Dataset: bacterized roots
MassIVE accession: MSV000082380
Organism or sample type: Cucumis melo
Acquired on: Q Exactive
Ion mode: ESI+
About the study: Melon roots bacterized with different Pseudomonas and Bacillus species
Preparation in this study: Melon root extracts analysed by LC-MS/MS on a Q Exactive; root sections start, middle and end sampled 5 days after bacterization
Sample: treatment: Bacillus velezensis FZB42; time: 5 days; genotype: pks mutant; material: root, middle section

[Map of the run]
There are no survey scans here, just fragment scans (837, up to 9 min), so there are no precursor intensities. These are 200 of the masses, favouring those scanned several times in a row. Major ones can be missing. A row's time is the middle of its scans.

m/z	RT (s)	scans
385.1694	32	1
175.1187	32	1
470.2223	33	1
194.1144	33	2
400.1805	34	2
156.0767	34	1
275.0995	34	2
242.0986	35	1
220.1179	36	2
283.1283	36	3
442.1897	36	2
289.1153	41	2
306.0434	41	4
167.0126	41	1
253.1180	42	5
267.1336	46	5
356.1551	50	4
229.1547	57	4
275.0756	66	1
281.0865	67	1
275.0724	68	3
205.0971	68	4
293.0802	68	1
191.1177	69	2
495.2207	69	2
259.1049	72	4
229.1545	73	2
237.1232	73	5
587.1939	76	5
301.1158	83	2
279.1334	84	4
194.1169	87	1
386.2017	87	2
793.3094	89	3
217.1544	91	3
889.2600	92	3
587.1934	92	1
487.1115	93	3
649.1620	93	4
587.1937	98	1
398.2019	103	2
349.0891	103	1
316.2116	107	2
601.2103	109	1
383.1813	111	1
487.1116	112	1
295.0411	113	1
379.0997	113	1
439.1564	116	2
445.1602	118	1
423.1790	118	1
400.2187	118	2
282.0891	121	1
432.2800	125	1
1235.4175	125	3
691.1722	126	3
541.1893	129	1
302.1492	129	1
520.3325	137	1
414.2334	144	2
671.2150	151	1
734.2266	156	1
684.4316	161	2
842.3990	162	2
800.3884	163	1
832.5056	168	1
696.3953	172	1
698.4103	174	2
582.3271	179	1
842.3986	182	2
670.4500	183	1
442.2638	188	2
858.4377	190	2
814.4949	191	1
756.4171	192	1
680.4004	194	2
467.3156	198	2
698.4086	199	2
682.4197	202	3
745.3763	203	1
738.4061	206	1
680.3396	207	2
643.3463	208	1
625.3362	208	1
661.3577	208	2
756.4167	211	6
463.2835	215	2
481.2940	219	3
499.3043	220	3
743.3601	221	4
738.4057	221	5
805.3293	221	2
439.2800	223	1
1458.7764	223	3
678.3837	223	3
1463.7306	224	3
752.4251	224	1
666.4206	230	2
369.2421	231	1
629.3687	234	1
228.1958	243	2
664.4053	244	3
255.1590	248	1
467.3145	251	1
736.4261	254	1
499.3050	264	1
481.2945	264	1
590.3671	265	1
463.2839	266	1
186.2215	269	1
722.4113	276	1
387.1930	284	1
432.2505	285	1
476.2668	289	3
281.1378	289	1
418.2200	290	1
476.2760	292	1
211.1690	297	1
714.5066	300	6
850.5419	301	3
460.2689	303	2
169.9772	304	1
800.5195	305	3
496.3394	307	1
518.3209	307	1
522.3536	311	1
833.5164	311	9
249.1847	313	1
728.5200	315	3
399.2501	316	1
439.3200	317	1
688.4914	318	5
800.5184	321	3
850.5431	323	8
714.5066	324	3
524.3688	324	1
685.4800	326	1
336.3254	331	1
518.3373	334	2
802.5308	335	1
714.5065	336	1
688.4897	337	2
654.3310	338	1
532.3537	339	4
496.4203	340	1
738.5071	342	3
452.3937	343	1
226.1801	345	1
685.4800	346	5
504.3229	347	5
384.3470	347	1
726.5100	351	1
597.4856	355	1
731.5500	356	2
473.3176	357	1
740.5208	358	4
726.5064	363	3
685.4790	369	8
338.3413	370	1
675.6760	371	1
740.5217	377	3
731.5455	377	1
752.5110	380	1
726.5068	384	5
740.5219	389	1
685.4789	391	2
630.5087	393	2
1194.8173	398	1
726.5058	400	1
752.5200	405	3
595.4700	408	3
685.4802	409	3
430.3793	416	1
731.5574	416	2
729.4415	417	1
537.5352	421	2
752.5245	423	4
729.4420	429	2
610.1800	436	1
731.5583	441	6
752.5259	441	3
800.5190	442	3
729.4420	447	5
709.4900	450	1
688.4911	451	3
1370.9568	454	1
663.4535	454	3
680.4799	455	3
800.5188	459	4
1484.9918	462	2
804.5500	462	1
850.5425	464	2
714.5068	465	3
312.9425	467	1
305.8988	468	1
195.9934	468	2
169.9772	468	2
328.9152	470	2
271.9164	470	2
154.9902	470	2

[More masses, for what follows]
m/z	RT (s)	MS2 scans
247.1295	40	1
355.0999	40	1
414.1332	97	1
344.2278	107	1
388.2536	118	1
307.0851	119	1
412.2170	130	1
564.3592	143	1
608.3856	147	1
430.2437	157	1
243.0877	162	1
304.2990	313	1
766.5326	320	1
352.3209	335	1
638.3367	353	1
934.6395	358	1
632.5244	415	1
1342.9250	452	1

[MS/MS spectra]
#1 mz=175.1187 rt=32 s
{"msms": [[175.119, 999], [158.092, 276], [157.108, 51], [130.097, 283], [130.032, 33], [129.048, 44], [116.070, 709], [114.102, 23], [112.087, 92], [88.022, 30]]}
[M+H]+ of C6H14N4O2, probably Arginine, NC(N)=NCCCC(N)C(=O)O.
Ranked candidates for C6H14N4O2 [M+H]+: Arginine, NC(N)=NCCCC(N)C(=O)O: 87% | not listed: 13%
Annotated peaks: 175.119 = C6H15N4O2+ precursor | 158.092 = C6H12N3O2+ | 157.108 = C6H13N4O+ | 130.097 = C5H12N3O+ | 116.070 = C5H10NO2+ | 112.087 = C5H10N3+

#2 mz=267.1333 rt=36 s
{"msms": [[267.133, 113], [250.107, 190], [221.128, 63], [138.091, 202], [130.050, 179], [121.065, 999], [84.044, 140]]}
[M+H]+ of C13H18N2O4, probably gamma-glutamyltyramine, NC(CCC(=O)NCCc1ccc(O)cc1)C(=O)O.
Ranked candidates for C13H18N2O4 [M+H]+: gamma-glutamyltyramine, NC(CCC(=O)NCCc1ccc(O)cc1)C(=O)O: 72% | NC(=O)CCC(NCCc1ccc(O)cc1)C(=O)O: 3% | not listed: 25%
Annotated peaks: 267.133 = C13H19N2O4+ precursor | 250.107 = C13H16NO4+ | 221.128 = C12H17N2O2+ | 138.091 = C8H12NO+ | 130.050 = C5H8NO3+ | 121.065 = C8H9O+ | 84.044 = C4H6NO+

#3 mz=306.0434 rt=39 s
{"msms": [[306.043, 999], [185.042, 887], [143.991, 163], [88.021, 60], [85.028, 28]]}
[M+Na]+ of C9H17NO5S2, probably CN(C)C(=S)SC1OC(CO)C(O)C(O)C1O.
Ranked candidates for C9H17NO5S2 [M+Na]+: CN(C)C(=S)SC1OC(CO)C(O)C(O)C1O: 75% | not listed: 25%
Annotated peaks: 306.043 = C9H17NNaO5S2+ precursor | 185.042 = C6H10NaO5+ | 143.991 = C3H7NNaS2+ | 88.021 = C3H6NS+

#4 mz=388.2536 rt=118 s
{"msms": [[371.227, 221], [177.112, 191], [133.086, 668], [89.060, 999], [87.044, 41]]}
[M+NH4]+ of C16H34O9: Octaethylene glycol, OCCOCCOCCOCCOCCOCCOCCOCCO.
Ranked candidates for C16H34O9 [M+NH4]+: Octaethylene glycol, OCCOCCOCCOCCOCCOCCOCCOCCO: 91% | not listed: 9%
Annotated peaks: 371.227 = C16H35O9+ | 177.112 = C8H17O4+ | 133.086 = C6H13O3+ | 89.060 = C4H9O2+ | 87.044 = C4H7O2+

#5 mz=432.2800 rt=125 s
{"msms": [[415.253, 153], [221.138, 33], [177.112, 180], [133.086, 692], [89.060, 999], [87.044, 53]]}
[M+NH4]+ of C18H38O10, probably Nonaethylene glycol, OCCOCCOCCOCCOCCOCCOCCOCCOCCO.
Ranked candidates for C18H38O10 [M+NH4]+: Nonaethylene glycol, OCCOCCOCCOCCOCCOCCOCCOCCOCCO: 88% | not listed: 12%
Annotated peaks: 415.253 = C18H39O10+ | 177.112 = C8H17O4+ | 133.086 = C6H13O3+ | 89.060 = C4H9O2+ | 87.044 = C4H7O2+

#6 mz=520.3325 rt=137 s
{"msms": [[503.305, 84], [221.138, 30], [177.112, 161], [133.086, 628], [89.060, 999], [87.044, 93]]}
C22H46O12, seen as [M+NH4]+. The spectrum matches undecaethylene glycol, OCCOCCOCCOCCOCCOCCOCCOCCOCCOCCOCCO (MSI level 2).
Annotated peaks: 503.305 = C22H47O12+ | 221.138 = C10H21O5+ | 177.112 = C8H17O4+ | 133.086 = C6H13O3+ | 89.060 = C4H9O2+ | 87.044 = C4H7O2+

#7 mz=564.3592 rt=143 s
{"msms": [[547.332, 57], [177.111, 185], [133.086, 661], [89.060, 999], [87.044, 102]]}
Level 2: dodecaethylene glycol | C24H50O13 | [M+NH4]+ | OCCOCCOCCOCCOCCOCCOCCOCCOCCOCCOCCOCCO.
Annotated peaks: 547.332 = C24H51O13+ | 177.111 = C8H17O4+ | 133.086 = C6H13O3+ | 89.060 = C4H9O2+ | 87.044 = C4H7O2+

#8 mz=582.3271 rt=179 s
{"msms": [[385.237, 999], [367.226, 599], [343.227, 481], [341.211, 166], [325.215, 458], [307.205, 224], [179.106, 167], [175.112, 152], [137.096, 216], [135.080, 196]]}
Tentatively CC(=O)C1C(O)CC2(C)C3CC=C4C(CC(OC5OC(CO)C(O)C(O)C5O)C(=O)C4(C)C)C3(C)C(=O)CC12C or a related isomer (C30H44O10, [M+NH4]+).
Ranked candidates for C30H44O10 [M+NH4]+: CC(=O)C1C(O)CC2(C)C3CC=C4C(CC(OC5OC(CO)C(O)C(O)C5O)C(=O)C4(C)C)C3(C)C(=O)CC12C: 39% | not listed: 61%
Annotated peaks: 385.237 = C24H33O4+ | 343.227 = C22H31O3+ | 341.211 = C22H29O3+ | 325.215 = C22H29O2+ | 307.205 = C22H27O+ | 179.106 = C11H15O2+ | 175.112 = C12H15O+ | 137.096 = C9H13O+ | 135.080 = C9H11O+

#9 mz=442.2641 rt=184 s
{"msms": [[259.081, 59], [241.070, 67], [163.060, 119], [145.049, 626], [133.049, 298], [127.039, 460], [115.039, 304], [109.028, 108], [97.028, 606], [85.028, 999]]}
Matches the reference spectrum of 2-octoxy-6-[[(2S,3R,4S,5R)-3,4,5-trihydroxyoxan-2-yl]oxymethyl]oxane-3,4,5-triol. Formula C19H36O10, ion [M+NH4]+, structure CCCCCCCCOC1OC(COC2OCC(O)C(O)C2O)C(O)C(O)C1O. A positional isomer or stereoisomer could give the same spectrum.
Annotated peaks: 241.070 = C11H13O6+ | 163.060 = C6H11O5+ | 145.049 = C6H9O4+ | 133.049 = C5H9O4+ | 127.039 = C6H7O3+ | 115.039 = C5H7O3+ | 109.028 = C6H5O2+ | 97.028 = C5H5O2+ | 85.028 = C4H5O2+

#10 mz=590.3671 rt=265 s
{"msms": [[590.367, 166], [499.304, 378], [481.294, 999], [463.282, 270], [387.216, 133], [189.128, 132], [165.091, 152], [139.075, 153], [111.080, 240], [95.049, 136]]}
[M+NH4]+ of C33H48O8; best candidate, uncertain: CCC(=O)OC(C)(C)C=CC(=O)C(C)(O)C1C(O)CC2(C)C3CC=C4C(CC(O)C(=O)C4(C)C)C3(C)C(=O)CC12C.
Ranked candidates for C33H48O8 [M+NH4]+: CCC(=O)OC(C)(C)C=CC(=O)C(C)(O)C1C(O)CC2(C)C3CC=C4C(CC(O)C(=O)C4(C)C)C3(C)C(=O)CC12C: 61% | not listed: 39%
Annotated peaks: 590.367 = C33H52NO8+ precursor | 499.304 = C30H43O6+ | 481.294 = C30H41O5+ | 463.282 = C30H39O4+ | 387.216 = C23H31O5+ | 189.128 = C13H17O+ | 165.091 = C10H13O2+ | 139.075 = C8H11O2+ | 111.080 = C7H11O+ | 95.049 = C6H7O+

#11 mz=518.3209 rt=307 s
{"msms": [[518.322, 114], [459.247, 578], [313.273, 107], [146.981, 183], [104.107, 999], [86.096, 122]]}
LPC 16:0, C24H50NO7P, [M+Na]+ (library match).
Annotated peaks: 518.322 = C24H50NNaO7P+ precursor | 459.247 = C21H41NaO7P+ | 313.273 = C19H37O3+ | 146.981 = C2H5NaO4P+ | 104.107 = C5H14NO+ | 86.096 = C5H12N+

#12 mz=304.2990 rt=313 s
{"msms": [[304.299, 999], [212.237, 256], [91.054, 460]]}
Benzododecinium, CCCCCCCCCCCC[N+](C)(C)Cc1ccccc1 or a close isomer (C21H38N, [M]+). Likely class: Benzene and substituted derivatives.
Annotated peaks: 304.299 = C21H38N+ precursor | 212.237 = C14H30N+ | 91.054 = C7H7+

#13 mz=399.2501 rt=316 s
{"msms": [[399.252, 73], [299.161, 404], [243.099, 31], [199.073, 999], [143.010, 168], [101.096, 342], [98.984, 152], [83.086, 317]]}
Level 2: Tri(butoxyethyl)phosphate | C18H39O7P | [M+H]+ | CCCCOCCOP(=O)(OCCOCCCC)OCCOCCCC.
Annotated peaks: 399.252 = C18H40O7P+ precursor | 299.161 = C12H28O6P+ | 243.099 = C8H20O6P+ | 199.073 = C6H16O5P+ | 143.010 = C2H8O5P+ | 101.096 = C6H13O+ | 98.984 = H4O4P+ | 83.086 = C6H11+

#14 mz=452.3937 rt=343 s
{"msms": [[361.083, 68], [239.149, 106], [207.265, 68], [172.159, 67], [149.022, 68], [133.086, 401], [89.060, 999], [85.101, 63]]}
[M+NH4]+ of C24H50O6; probably CCCCCCCCCCCCCCOCCOCCOCCOCCOCCO or a near isomer. Likely class: Organooxygen compounds.
Annotated peaks: 239.149 = C10H23O6+ | 85.101 = C6H13+

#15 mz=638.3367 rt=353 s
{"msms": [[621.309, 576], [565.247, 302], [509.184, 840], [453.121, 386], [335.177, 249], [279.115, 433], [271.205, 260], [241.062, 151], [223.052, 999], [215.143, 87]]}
[M+NH4]+ of C33H50O7P2; best candidate, uncertain: CC(C)(C)c1ccc(OP2OCC3(CO2)COP(=O)(Oc2ccc(C(C)(C)C)cc2C(C)(C)C)OC3)c(C(C)(C)C)c1.
Ranked candidates for C33H50O7P2 [M+NH4]+: CC(C)(C)c1ccc(OP2OCC3(CO2)COP(=O)(Oc2ccc(C(C)(C)C)cc2C(C)(C)C)OC3)c(C(C)(C)C)c1: 53% | not listed: 47%
Annotated peaks: 621.309 = C33H51O7P2+ | 565.247 = C29H43O7P2+ | 509.184 = C25H35O7P2+ | 453.121 = C21H27O7P2+ | 335.177 = C19H28O3P+ | 279.115 = C15H20O3P+ | 271.205 = C19H27O+ | 241.062 = C11H14O4P+ | 223.052 = C11H12O3P+ | 215.143 = C15H19O+

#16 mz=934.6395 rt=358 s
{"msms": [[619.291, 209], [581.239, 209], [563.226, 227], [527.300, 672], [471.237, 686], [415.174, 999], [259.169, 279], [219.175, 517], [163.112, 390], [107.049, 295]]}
[M+NH4]+ of C56H84O10, probably CC(C)(C)c1cc(CCC(=O)OCC(CO)(COC(=O)CCc2cc(C(C)(C)C)c(O)c(C(C)(C)C)c2)COC(=O)CCc2cc(C(C)(C)C)c(O)c(C(C)(C)C)c2)cc(C(C)(C)C)c1O.
Ranked candidates for C56H84O10 [M+NH4]+: CC(C)(C)c1cc(CCC(=O)OCC(CO)(COC(=O)CCc2cc(C(C)(C)C)c(O)c(C(C)(C)C)c2)COC(=O)CCc2cc(C(C)(C)C)c(O)c(C(C)(C)C)c2)cc(C(C)(C)C)c1O: 73% | not listed: 27%
Annotated peaks: 581.239 = C32H37O10+ | 527.300 = C31H43O7+ | 471.237 = C27H35O7+ | 415.174 = C23H27O7+ | 259.169 = C17H23O2+ | 219.175 = C15H23O+ | 163.112 = C11H15O+ | 107.049 = C7H7O+ hydroxybenzyl

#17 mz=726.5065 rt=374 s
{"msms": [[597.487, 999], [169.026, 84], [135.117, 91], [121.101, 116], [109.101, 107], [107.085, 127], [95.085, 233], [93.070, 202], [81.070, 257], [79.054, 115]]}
Tentatively CCC=CCC=CCC=CCCCCCCCC(=O)OC(COC(=O)CCCCCCCC=CCC=CCCCCC)COP(=O)(O)OC or a related isomer (C40H69O8P, [M+NH4]+). Likely class: Glycerophospholipids.
Annotated peaks: 169.026 = C4H10O5P+ | 135.117 = C10H15+ | 121.101 = C9H13+ | 109.101 = C8H13+ | 107.085 = C8H11+ | 95.085 = C7H11+ | 93.070 = C7H9+ | 81.070 = C6H9+ | 79.054 = C6H7+

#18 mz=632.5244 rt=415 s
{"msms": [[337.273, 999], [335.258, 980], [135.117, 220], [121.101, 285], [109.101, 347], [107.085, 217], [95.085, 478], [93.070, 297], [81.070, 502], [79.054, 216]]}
diacylglycerol; DG 18:2_18:3; C39H66O5; [M+NH4]+. Double-bond positions are not determined.
Annotated peaks: 337.273 = C21H37O3+ | 335.258 = C21H35O3+ | 135.117 = C10H15+ | 121.101 = C9H13+ | 109.101 = C8H13+ | 107.085 = C8H11+ | 95.085 = C7H11+ | 93.070 = C7H9+ | 81.070 = C6H9+ | 79.054 = C6H7+

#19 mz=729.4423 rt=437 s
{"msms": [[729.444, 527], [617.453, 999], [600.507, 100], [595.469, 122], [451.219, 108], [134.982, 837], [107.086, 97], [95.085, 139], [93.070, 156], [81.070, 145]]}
[M+Na]+ of C40H67O8P; probably CCC=CCC=CCC=CCCCCCCCC(=O)OCC(COP(=O)(O)OC)OC(=O)CCCCCCCC=CCC=CCC=CCC or a near isomer. A better scan would help confirm this.
Ranked candidates for C40H67O8P [M+Na]+: CCC=CCC=CCC=CCCCCCCCC(=O)OCC(COP(=O)(O)OC)OC(=O)CCCCCCCC=CCC=CCC=CCC: 42% | CCC=CCC=CCC=CCC=CCCCCCCC(=O)OC(COC(=O)CCCCCCCC=CCC=CCCC)COP(=O)(O)OC: 6% | not listed: 52%
Annotated peaks: 729.444 = C40H67NaO8P+ precursor | 134.982 = CH5NaO4P+ | 107.086 = C8H11+ | 95.085 = C7H11+ | 93.070 = C7H9+ | 81.070 = C6H9+

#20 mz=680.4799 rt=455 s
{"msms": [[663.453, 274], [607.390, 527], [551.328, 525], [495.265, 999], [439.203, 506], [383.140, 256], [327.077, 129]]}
[M+NH4]+ of C42H63O4P, probably Tris(2,4-di-tert-butylphenyl)phosphate, CC(C)(C)c1ccc(OP(=O)(Oc2ccc(C(C)(C)C)cc2C(C)(C)C)Oc2ccc(C(C)(C)C)cc2C(C)(C)C)c(C(C)(C)C)c1.
Ranked candidates for C42H63O4P [M+NH4]+: Tris(2,4-di-tert-butylphenyl)phosphate, CC(C)(C)c1ccc(OP(=O)(Oc2ccc(C(C)(C)C)cc2C(C)(C)C)Oc2ccc(C(C)(C)C)cc2C(C)(C)C)c(C(C)(C)C)c1: 84% | not listed: 16%
Annotated peaks: 663.453 = C42H64O4P+ | 607.390 = C38H56O4P+ | 551.328 = C34H48O4P+ | 495.265 = C30H40O4P+ | 439.203 = C26H32O4P+ | 383.140 = C22H24O4P+ | 327.077 = C18H16O4P+

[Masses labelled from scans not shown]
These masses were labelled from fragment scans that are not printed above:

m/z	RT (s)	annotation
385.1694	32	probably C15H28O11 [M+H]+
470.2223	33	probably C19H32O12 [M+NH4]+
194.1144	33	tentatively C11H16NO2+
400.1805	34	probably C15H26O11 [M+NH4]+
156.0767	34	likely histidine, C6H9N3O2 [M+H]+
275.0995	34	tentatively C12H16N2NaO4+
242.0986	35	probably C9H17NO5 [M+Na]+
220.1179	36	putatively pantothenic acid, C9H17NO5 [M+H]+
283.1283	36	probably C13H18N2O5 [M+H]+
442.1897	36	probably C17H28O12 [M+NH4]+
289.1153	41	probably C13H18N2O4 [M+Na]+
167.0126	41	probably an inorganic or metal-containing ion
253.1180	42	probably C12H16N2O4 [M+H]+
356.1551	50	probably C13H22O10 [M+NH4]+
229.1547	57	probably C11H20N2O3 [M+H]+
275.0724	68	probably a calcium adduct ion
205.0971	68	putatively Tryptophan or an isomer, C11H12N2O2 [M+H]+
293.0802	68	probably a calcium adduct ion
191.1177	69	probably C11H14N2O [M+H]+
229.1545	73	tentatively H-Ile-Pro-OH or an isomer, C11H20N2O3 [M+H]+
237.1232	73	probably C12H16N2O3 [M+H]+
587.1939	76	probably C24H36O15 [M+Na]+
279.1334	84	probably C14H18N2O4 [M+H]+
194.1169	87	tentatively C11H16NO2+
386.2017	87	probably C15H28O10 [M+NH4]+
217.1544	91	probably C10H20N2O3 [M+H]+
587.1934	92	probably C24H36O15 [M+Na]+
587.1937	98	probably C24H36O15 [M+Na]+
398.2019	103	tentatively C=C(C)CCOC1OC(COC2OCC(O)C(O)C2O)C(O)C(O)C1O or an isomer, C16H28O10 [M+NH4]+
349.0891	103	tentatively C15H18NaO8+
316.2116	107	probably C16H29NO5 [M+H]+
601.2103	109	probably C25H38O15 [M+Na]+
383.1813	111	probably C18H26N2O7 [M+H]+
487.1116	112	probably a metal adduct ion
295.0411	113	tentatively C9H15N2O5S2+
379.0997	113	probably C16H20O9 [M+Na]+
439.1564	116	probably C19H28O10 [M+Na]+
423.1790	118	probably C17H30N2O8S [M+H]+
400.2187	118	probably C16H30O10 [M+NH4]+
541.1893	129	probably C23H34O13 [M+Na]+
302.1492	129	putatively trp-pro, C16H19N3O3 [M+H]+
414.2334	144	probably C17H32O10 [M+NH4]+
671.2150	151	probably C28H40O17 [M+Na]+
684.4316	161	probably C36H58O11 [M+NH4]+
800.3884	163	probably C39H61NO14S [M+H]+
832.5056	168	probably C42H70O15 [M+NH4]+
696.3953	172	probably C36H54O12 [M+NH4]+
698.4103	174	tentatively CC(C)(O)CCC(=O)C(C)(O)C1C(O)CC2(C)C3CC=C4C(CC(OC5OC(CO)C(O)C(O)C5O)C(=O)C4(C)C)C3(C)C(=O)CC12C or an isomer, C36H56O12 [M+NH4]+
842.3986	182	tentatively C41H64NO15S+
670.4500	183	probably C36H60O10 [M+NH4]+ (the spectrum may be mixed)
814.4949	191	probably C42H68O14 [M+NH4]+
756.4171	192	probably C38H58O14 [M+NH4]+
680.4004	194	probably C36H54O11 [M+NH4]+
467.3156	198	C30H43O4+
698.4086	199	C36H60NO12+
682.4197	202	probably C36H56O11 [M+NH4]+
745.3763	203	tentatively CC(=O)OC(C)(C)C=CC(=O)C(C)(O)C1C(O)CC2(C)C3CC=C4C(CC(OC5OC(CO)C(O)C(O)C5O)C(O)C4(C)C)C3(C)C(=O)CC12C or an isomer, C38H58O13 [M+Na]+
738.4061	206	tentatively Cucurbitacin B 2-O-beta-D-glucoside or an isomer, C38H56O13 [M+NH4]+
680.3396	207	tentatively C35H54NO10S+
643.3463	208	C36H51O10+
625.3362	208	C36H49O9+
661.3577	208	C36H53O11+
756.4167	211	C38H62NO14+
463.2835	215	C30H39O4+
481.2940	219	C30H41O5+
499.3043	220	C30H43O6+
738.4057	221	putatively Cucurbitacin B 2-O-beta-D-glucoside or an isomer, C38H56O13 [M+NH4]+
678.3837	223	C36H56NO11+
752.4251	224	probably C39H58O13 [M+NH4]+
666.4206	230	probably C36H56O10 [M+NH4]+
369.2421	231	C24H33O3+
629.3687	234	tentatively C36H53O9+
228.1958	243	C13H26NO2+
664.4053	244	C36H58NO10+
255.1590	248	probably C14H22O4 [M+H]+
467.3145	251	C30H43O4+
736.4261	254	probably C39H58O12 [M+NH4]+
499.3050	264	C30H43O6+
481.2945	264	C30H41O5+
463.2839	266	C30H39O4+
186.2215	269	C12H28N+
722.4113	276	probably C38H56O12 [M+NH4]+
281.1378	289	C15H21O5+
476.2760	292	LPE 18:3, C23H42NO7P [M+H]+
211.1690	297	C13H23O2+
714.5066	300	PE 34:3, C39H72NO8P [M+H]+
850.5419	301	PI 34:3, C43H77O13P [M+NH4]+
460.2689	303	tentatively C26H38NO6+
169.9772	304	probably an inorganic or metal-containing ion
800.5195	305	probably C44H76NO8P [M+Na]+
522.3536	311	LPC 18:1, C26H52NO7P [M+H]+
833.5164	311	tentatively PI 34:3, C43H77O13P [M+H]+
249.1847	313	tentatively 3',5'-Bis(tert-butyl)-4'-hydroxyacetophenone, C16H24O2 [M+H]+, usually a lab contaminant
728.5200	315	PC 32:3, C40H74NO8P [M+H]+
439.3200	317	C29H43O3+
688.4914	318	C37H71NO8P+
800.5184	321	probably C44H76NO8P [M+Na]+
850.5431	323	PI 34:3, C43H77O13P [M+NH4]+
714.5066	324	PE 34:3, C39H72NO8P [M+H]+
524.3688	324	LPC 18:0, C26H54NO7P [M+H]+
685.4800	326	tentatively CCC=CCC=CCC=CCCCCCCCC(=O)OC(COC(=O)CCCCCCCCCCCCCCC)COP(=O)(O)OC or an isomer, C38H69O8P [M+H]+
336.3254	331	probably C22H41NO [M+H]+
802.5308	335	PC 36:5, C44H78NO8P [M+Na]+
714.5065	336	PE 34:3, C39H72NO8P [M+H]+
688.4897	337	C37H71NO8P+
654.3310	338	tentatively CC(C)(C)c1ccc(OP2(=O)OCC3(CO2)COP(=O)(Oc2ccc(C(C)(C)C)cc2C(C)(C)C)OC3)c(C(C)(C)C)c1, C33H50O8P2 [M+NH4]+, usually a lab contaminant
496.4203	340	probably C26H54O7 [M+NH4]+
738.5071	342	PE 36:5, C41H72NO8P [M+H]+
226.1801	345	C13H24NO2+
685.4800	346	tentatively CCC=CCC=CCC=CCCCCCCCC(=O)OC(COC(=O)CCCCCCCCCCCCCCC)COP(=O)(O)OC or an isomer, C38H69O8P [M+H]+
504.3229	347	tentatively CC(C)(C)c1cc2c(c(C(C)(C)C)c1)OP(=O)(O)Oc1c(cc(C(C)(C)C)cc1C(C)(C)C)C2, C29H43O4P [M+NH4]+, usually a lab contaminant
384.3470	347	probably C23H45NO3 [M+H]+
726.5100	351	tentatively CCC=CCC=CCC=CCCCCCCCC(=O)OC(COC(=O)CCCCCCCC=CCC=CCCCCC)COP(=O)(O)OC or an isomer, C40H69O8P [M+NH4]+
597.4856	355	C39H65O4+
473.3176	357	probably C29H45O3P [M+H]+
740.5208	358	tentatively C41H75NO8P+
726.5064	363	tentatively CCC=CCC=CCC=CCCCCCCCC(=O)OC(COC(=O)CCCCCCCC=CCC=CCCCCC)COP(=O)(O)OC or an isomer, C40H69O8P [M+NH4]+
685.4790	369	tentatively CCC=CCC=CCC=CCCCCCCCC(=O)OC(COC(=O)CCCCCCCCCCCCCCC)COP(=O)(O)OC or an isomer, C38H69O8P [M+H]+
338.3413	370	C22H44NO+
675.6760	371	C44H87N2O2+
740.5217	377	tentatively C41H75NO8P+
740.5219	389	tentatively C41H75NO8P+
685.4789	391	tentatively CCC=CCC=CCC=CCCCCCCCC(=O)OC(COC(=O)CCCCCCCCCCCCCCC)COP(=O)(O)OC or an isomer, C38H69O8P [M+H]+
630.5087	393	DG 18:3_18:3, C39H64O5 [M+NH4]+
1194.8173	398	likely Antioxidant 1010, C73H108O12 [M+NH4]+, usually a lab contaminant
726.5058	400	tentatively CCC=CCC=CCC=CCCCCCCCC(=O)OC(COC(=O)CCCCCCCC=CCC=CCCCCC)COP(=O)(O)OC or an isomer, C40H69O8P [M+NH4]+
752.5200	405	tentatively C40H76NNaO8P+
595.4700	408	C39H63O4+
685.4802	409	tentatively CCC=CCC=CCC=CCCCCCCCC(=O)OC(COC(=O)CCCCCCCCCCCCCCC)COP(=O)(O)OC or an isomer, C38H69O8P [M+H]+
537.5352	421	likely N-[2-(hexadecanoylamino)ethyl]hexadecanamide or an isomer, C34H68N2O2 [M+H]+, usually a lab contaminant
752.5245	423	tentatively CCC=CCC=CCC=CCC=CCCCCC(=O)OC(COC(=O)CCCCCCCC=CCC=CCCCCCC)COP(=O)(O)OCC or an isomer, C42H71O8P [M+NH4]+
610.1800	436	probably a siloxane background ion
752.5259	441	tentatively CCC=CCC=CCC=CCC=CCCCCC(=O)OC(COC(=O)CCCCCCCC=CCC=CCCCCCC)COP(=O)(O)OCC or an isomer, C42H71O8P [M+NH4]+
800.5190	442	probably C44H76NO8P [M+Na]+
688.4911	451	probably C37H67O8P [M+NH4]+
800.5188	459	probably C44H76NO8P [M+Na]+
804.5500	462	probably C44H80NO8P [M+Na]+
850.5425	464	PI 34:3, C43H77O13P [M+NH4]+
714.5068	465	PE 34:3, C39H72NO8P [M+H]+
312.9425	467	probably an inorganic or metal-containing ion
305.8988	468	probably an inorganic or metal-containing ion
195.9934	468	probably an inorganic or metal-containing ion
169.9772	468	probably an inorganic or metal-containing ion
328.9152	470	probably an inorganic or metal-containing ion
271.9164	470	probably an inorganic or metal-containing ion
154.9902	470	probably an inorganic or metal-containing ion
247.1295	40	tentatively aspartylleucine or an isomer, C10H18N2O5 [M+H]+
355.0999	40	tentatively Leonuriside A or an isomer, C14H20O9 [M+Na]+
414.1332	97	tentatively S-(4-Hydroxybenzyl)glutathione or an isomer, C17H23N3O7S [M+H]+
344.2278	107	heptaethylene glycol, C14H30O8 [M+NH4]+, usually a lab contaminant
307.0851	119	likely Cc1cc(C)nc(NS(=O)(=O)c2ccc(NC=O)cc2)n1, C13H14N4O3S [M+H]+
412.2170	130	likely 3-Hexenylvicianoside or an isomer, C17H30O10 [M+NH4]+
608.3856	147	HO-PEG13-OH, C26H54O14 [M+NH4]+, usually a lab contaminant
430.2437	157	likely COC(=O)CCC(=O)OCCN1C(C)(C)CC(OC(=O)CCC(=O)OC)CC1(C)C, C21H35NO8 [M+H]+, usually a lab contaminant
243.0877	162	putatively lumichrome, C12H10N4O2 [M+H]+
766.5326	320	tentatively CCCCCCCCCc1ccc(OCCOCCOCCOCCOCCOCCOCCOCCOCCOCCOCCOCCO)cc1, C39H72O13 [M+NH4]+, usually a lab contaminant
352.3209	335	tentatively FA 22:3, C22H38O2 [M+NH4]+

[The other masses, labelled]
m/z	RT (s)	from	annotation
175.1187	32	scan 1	likely Arginine, C6H14N4O2 [M+H]+
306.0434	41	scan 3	likely CN(C)C(=S)SC1OC(CO)C(O)C(O)C1O, C9H17NO5S2 [M+Na]+
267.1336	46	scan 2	likely gamma-glutamyltyramine, C13H18N2O4 [M+H]+
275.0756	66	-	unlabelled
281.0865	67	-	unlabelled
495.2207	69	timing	probably [2M+Na]+ of the molecule that gives 237.1232 (C12H16N2O3)
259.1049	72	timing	probably [M+Na]+ of the molecule that gives 237.1232 (C12H16N2O3)
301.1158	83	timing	probably [M+Na]+ of the molecule that gives 279.1334 (C14H18N2O4)
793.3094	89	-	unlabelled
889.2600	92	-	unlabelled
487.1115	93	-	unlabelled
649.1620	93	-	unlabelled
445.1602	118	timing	probably [M+Na]+ of the molecule that gives 423.1790 (C17H30N2O8S)
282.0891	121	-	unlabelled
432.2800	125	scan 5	likely Nonaethylene glycol, C18H38O10 [M+NH4]+, usually a lab contaminant
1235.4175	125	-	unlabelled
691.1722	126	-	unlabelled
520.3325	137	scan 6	putatively undecaethylene glycol, C22H46O12 [M+NH4]+, usually a lab contaminant
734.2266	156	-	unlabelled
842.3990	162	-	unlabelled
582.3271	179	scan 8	tentatively CC(=O)C1C(O)CC2(C)C3CC=C4C(CC(OC5OC(CO)C(O)C(O)C5O)C(=O)C4(C)C)C3(C)C(=O)CC12C or an isomer, C30H44O10 [M+NH4]+
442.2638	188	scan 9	putatively 2-octoxy-6-[[(2S,3R,4S,5R)-3,4,5-trihydroxyoxan-2-yl]oxymethyl]oxane-3,4,5-triol or an isomer, C19H36O10 [M+NH4]+
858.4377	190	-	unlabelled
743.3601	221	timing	probably [M+Na]+ of the molecule that gives 738.4057 (putatively Cucurbitacin B 2-O-beta-D-glucoside or an isomer)
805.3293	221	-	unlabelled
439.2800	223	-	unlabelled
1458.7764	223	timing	probably [2M+NH4]+ of the molecule that gives 738.4057 (putatively Cucurbitacin B 2-O-beta-D-glucoside or an isomer)
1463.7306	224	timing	probably [2M+Na]+ of the molecule that gives 738.4057 (putatively Cucurbitacin B 2-O-beta-D-glucoside or an isomer)
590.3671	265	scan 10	tentatively CCC(=O)OC(C)(C)C=CC(=O)C(C)(O)C1C(O)CC2(C)C3CC=C4C(CC(O)C(=O)C4(C)C)C3(C)C(=O)CC12C, C33H48O8 [M+NH4]+
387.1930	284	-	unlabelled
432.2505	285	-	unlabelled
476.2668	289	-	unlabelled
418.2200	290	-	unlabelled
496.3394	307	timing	probably [M+H]+ of the molecule that gives 518.3209 (putatively LPC 16:0)
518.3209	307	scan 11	putatively LPC 16:0, C24H50NO7P [M+Na]+
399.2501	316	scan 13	putatively Tri(butoxyethyl)phosphate, C18H39O7P [M+H]+, usually a lab contaminant
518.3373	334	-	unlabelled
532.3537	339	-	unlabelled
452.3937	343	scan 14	likely CCCCCCCCCCCCCCOCCOCCOCCOCCOCCO or an isomer, C24H50O6 [M+NH4]+, usually a lab contaminant
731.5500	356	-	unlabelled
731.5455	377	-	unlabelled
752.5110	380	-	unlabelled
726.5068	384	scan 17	tentatively CCC=CCC=CCC=CCCCCCCCC(=O)OC(COC(=O)CCCCCCCC=CCC=CCCCCC)COP(=O)(O)OC or an isomer, C40H69O8P [M+NH4]+
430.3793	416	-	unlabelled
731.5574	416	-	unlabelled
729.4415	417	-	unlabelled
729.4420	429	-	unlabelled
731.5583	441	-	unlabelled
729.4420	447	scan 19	likely CCC=CCC=CCC=CCCCCCCCC(=O)OCC(COP(=O)(O)OC)OC(=O)CCCCCCCC=CCC=CCC=CCC or an isomer, C40H67O8P [M+Na]+
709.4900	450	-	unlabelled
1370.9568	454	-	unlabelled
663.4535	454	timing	probably [M+H]+ of the molecule that gives 680.4799 (likely Tris(2,4-di-tert-butylphenyl)phosphate), usually a lab contaminant
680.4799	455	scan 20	likely Tris(2,4-di-tert-butylphenyl)phosphate, C42H63O4P [M+NH4]+, usually a lab contaminant
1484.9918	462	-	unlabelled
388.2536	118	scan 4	Octaethylene glycol, C16H34O9 [M+NH4]+, usually a lab contaminant
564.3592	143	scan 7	putatively dodecaethylene glycol, C24H50O13 [M+NH4]+, usually a lab contaminant
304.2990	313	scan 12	Benzododecinium or an isomer, C21H38N [M]+, usually a lab contaminant
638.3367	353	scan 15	tentatively CC(C)(C)c1ccc(OP2OCC3(CO2)COP(=O)(Oc2ccc(C(C)(C)C)cc2C(C)(C)C)OC3)c(C(C)(C)C)c1, C33H50O7P2 [M+NH4]+, usually a lab contaminant
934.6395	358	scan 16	likely CC(C)(C)c1cc(CCC(=O)OCC(CO)(COC(=O)CCc2cc(C(C)(C)C)c(O)c(C(C)(C)C)c2)COC(=O)CCc2cc(C(C)(C)C)c(O)c(C(C)(C)C)c2)cc(C(C)(C)C)c1O, C56H84O10 [M+NH4]+, usually a lab contaminant
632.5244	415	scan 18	DG 18:2_18:3, C39H66O5 [M+NH4]+
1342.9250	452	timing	probably [2M+NH4]+ of the molecule that gives 680.4799 (likely Tris(2,4-di-tert-butylphenyl)phosphate), usually a lab contaminant

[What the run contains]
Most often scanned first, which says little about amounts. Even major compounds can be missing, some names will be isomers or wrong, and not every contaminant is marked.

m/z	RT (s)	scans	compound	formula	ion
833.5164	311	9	tentatively PI 34:3	C43H77O13P	[M+H]+
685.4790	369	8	tentatively CCC=CCC=CCC=CCCCCCCCC(=O)OC(COC(=O)CCCCCCCCCCCCCCC)COP(=O)(O)OC or an isomer	C38H69O8P	[M+H]+
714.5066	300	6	PE 34:3	C39H72NO8P	[M+H]+
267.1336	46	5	likely gamma-glutamyltyramine	C13H18N2O4	[M+H]+
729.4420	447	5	likely CCC=CCC=CCC=CCCCCCCCC(=O)OCC(COP(=O)(O)OC)OC(=O)CCCCCCCC=CCC=CCC=CCC or an isomer	C40H67O8P	[M+Na]+
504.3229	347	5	tentatively CC(C)(C)c1cc2c(c(C(C)(C)C)c1)OP(=O)(O)Oc1c(cc(C(C)(C)C)cc1C(C)(C)C)C2, usually a lab contaminant	C29H43O4P	[M+NH4]+
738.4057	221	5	putatively Cucurbitacin B 2-O-beta-D-glucoside or an isomer	C38H56O13	[M+NH4]+
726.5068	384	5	tentatively CCC=CCC=CCC=CCCCCCCCC(=O)OC(COC(=O)CCCCCCCC=CCC=CCCCCC)COP(=O)(O)OC or an isomer	C40H69O8P	[M+NH4]+
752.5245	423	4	tentatively CCC=CCC=CCC=CCC=CCCCCC(=O)OC(COC(=O)CCCCCCCC=CCC=CCCCCCC)COP(=O)(O)OCC or an isomer	C42H71O8P	[M+NH4]+
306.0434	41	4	likely CN(C)C(=S)SC1OC(CO)C(O)C(O)C1O	C9H17NO5S2	[M+Na]+
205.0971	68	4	putatively Tryptophan or an isomer	C11H12N2O2	[M+H]+
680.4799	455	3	likely Tris(2,4-di-tert-butylphenyl)phosphate, usually a lab contaminant	C42H63O4P	[M+NH4]+
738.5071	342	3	PE 36:5	C41H72NO8P	[M+H]+
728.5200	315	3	PC 32:3	C40H74NO8P	[M+H]+
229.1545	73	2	tentatively H-Ile-Pro-OH or an isomer	C11H20N2O3	[M+H]+
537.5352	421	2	likely N-[2-(hexadecanoylamino)ethyl]hexadecanamide or an isomer, usually a lab contaminant	C34H68N2O2	[M+H]+
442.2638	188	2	putatively 2-octoxy-6-[[(2S,3R,4S,5R)-3,4,5-trihydroxyoxan-2-yl]oxymethyl]oxane-3,4,5-triol or an isomer	C19H36O10	[M+NH4]+
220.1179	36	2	putatively pantothenic acid	C9H17NO5	[M+H]+
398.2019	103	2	tentatively C=C(C)CCOC1OC(COC2OCC(O)C(O)C2O)C(O)C(O)C1O or an isomer	C16H28O10	[M+NH4]+
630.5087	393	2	DG 18:3_18:3	C39H64O5	[M+NH4]+
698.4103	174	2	tentatively CC(C)(O)CCC(=O)C(C)(O)C1C(O)CC2(C)C3CC=C4C(CC(OC5OC(CO)C(O)C(O)C5O)C(=O)C4(C)C)C3(C)C(=O)CC12C or an isomer	C36H56O12	[M+NH4]+
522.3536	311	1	LPC 18:1	C26H52NO7P	[M+H]+
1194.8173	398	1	likely Antioxidant 1010, usually a lab contaminant	C73H108O12	[M+NH4]+
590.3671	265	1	tentatively CCC(=O)OC(C)(C)C=CC(=O)C(C)(O)C1C(O)CC2(C)C3CC=C4C(CC(O)C(=O)C4(C)C)C3(C)C(=O)CC12C	C33H48O8	[M+NH4]+
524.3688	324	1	LPC 18:0	C26H54NO7P	[M+H]+
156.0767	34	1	likely histidine	C6H9N3O2	[M+H]+
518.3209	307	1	putatively LPC 16:0	C24H50NO7P	[M+Na]+
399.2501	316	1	putatively Tri(butoxyethyl)phosphate, usually a lab contaminant	C18H39O7P	[M+H]+
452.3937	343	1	likely CCCCCCCCCCCCCCOCCOCCOCCOCCOCCO or an isomer, usually a lab contaminant	C24H50O6	[M+NH4]+
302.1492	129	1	putatively trp-pro	C16H19N3O3	[M+H]+
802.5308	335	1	PC 36:5	C44H78NO8P	[M+Na]+
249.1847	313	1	tentatively 3',5'-Bis(tert-butyl)-4'-hydroxyacetophenone, usually a lab contaminant	C16H24O2	[M+H]+
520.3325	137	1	putatively undecaethylene glycol, usually a lab contaminant	C22H46O12	[M+NH4]+
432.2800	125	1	likely Nonaethylene glycol, usually a lab contaminant	C18H38O10	[M+NH4]+
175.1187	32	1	likely Arginine	C6H14N4O2	[M+H]+
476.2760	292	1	LPE 18:3	C23H42NO7P	[M+H]+
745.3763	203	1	tentatively CC(=O)OC(C)(C)C=CC(=O)C(C)(O)C1C(O)CC2(C)C3CC=C4C(CC(OC5OC(CO)C(O)C(O)C5O)C(O)C4(C)C)C3(C)C(=O)CC12C or an isomer	C38H58O13	[M+Na]+
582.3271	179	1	tentatively CC(=O)C1C(O)CC2(C)C3CC=C4C(CC(OC5OC(CO)C(O)C(O)C5O)C(=O)C4(C)C)C3(C)C(=O)CC12C or an isomer	C30H44O10	[M+NH4]+
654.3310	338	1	tentatively CC(C)(C)c1ccc(OP2(=O)OCC3(CO2)COP(=O)(Oc2ccc(C(C)(C)C)cc2C(C)(C)C)OC3)c(C(C)(C)C)c1, usually a lab contaminant	C33H50O8P2	[M+NH4]+
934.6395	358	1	likely CC(C)(C)c1cc(CCC(=O)OCC(CO)(COC(=O)CCc2cc(C(C)(C)C)c(O)c(C(C)(C)C)c2)COC(=O)CCc2cc(C(C)(C)C)c(O)c(C(C)(C)C)c2)cc(C(C)(C)C)c1O, usually a lab contaminant	C56H84O10	[M+NH4]+
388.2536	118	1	Octaethylene glycol, usually a lab contaminant	C16H34O9	[M+NH4]+
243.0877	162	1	putatively lumichrome	C12H10N4O2	[M+H]+
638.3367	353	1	tentatively CC(C)(C)c1ccc(OP2OCC3(CO2)COP(=O)(Oc2ccc(C(C)(C)C)cc2C(C)(C)C)OC3)c(C(C)(C)C)c1, usually a lab contaminant	C33H50O7P2	[M+NH4]+
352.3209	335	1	tentatively FA 22:3	C22H38O2	[M+NH4]+
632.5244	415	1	DG 18:2_18:3	C39H66O5	[M+NH4]+
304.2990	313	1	Benzododecinium or an isomer, usually a lab contaminant	C21H38N	[M]+
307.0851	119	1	likely Cc1cc(C)nc(NS(=O)(=O)c2ccc(NC=O)cc2)n1	C13H14N4O3S	[M+H]+
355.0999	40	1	tentatively Leonuriside A or an isomer	C14H20O9	[M+Na]+
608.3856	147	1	HO-PEG13-OH, usually a lab contaminant	C26H54O14	[M+NH4]+
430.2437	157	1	likely COC(=O)CCC(=O)OCCN1C(C)(C)CC(OC(=O)CCC(=O)OC)CC1(C)C, usually a lab contaminant	C21H35NO8	[M+H]+
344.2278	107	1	heptaethylene glycol, usually a lab contaminant	C14H30O8	[M+NH4]+
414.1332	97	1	tentatively S-(4-Hydroxybenzyl)glutathione or an isomer	C17H23N3O7S	[M+H]+
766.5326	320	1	tentatively CCCCCCCCCc1ccc(OCCOCCOCCOCCOCCOCCOCCOCCOCCOCCOCCOCCO)cc1, usually a lab contaminant	C39H72O13	[M+NH4]+
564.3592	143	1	putatively dodecaethylene glycol, usually a lab contaminant	C24H50O13	[M+NH4]+
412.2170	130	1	likely 3-Hexenylvicianoside or an isomer	C17H30O10	[M+NH4]+
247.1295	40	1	tentatively aspartylleucine or an isomer	C10H18N2O5	[M+H]+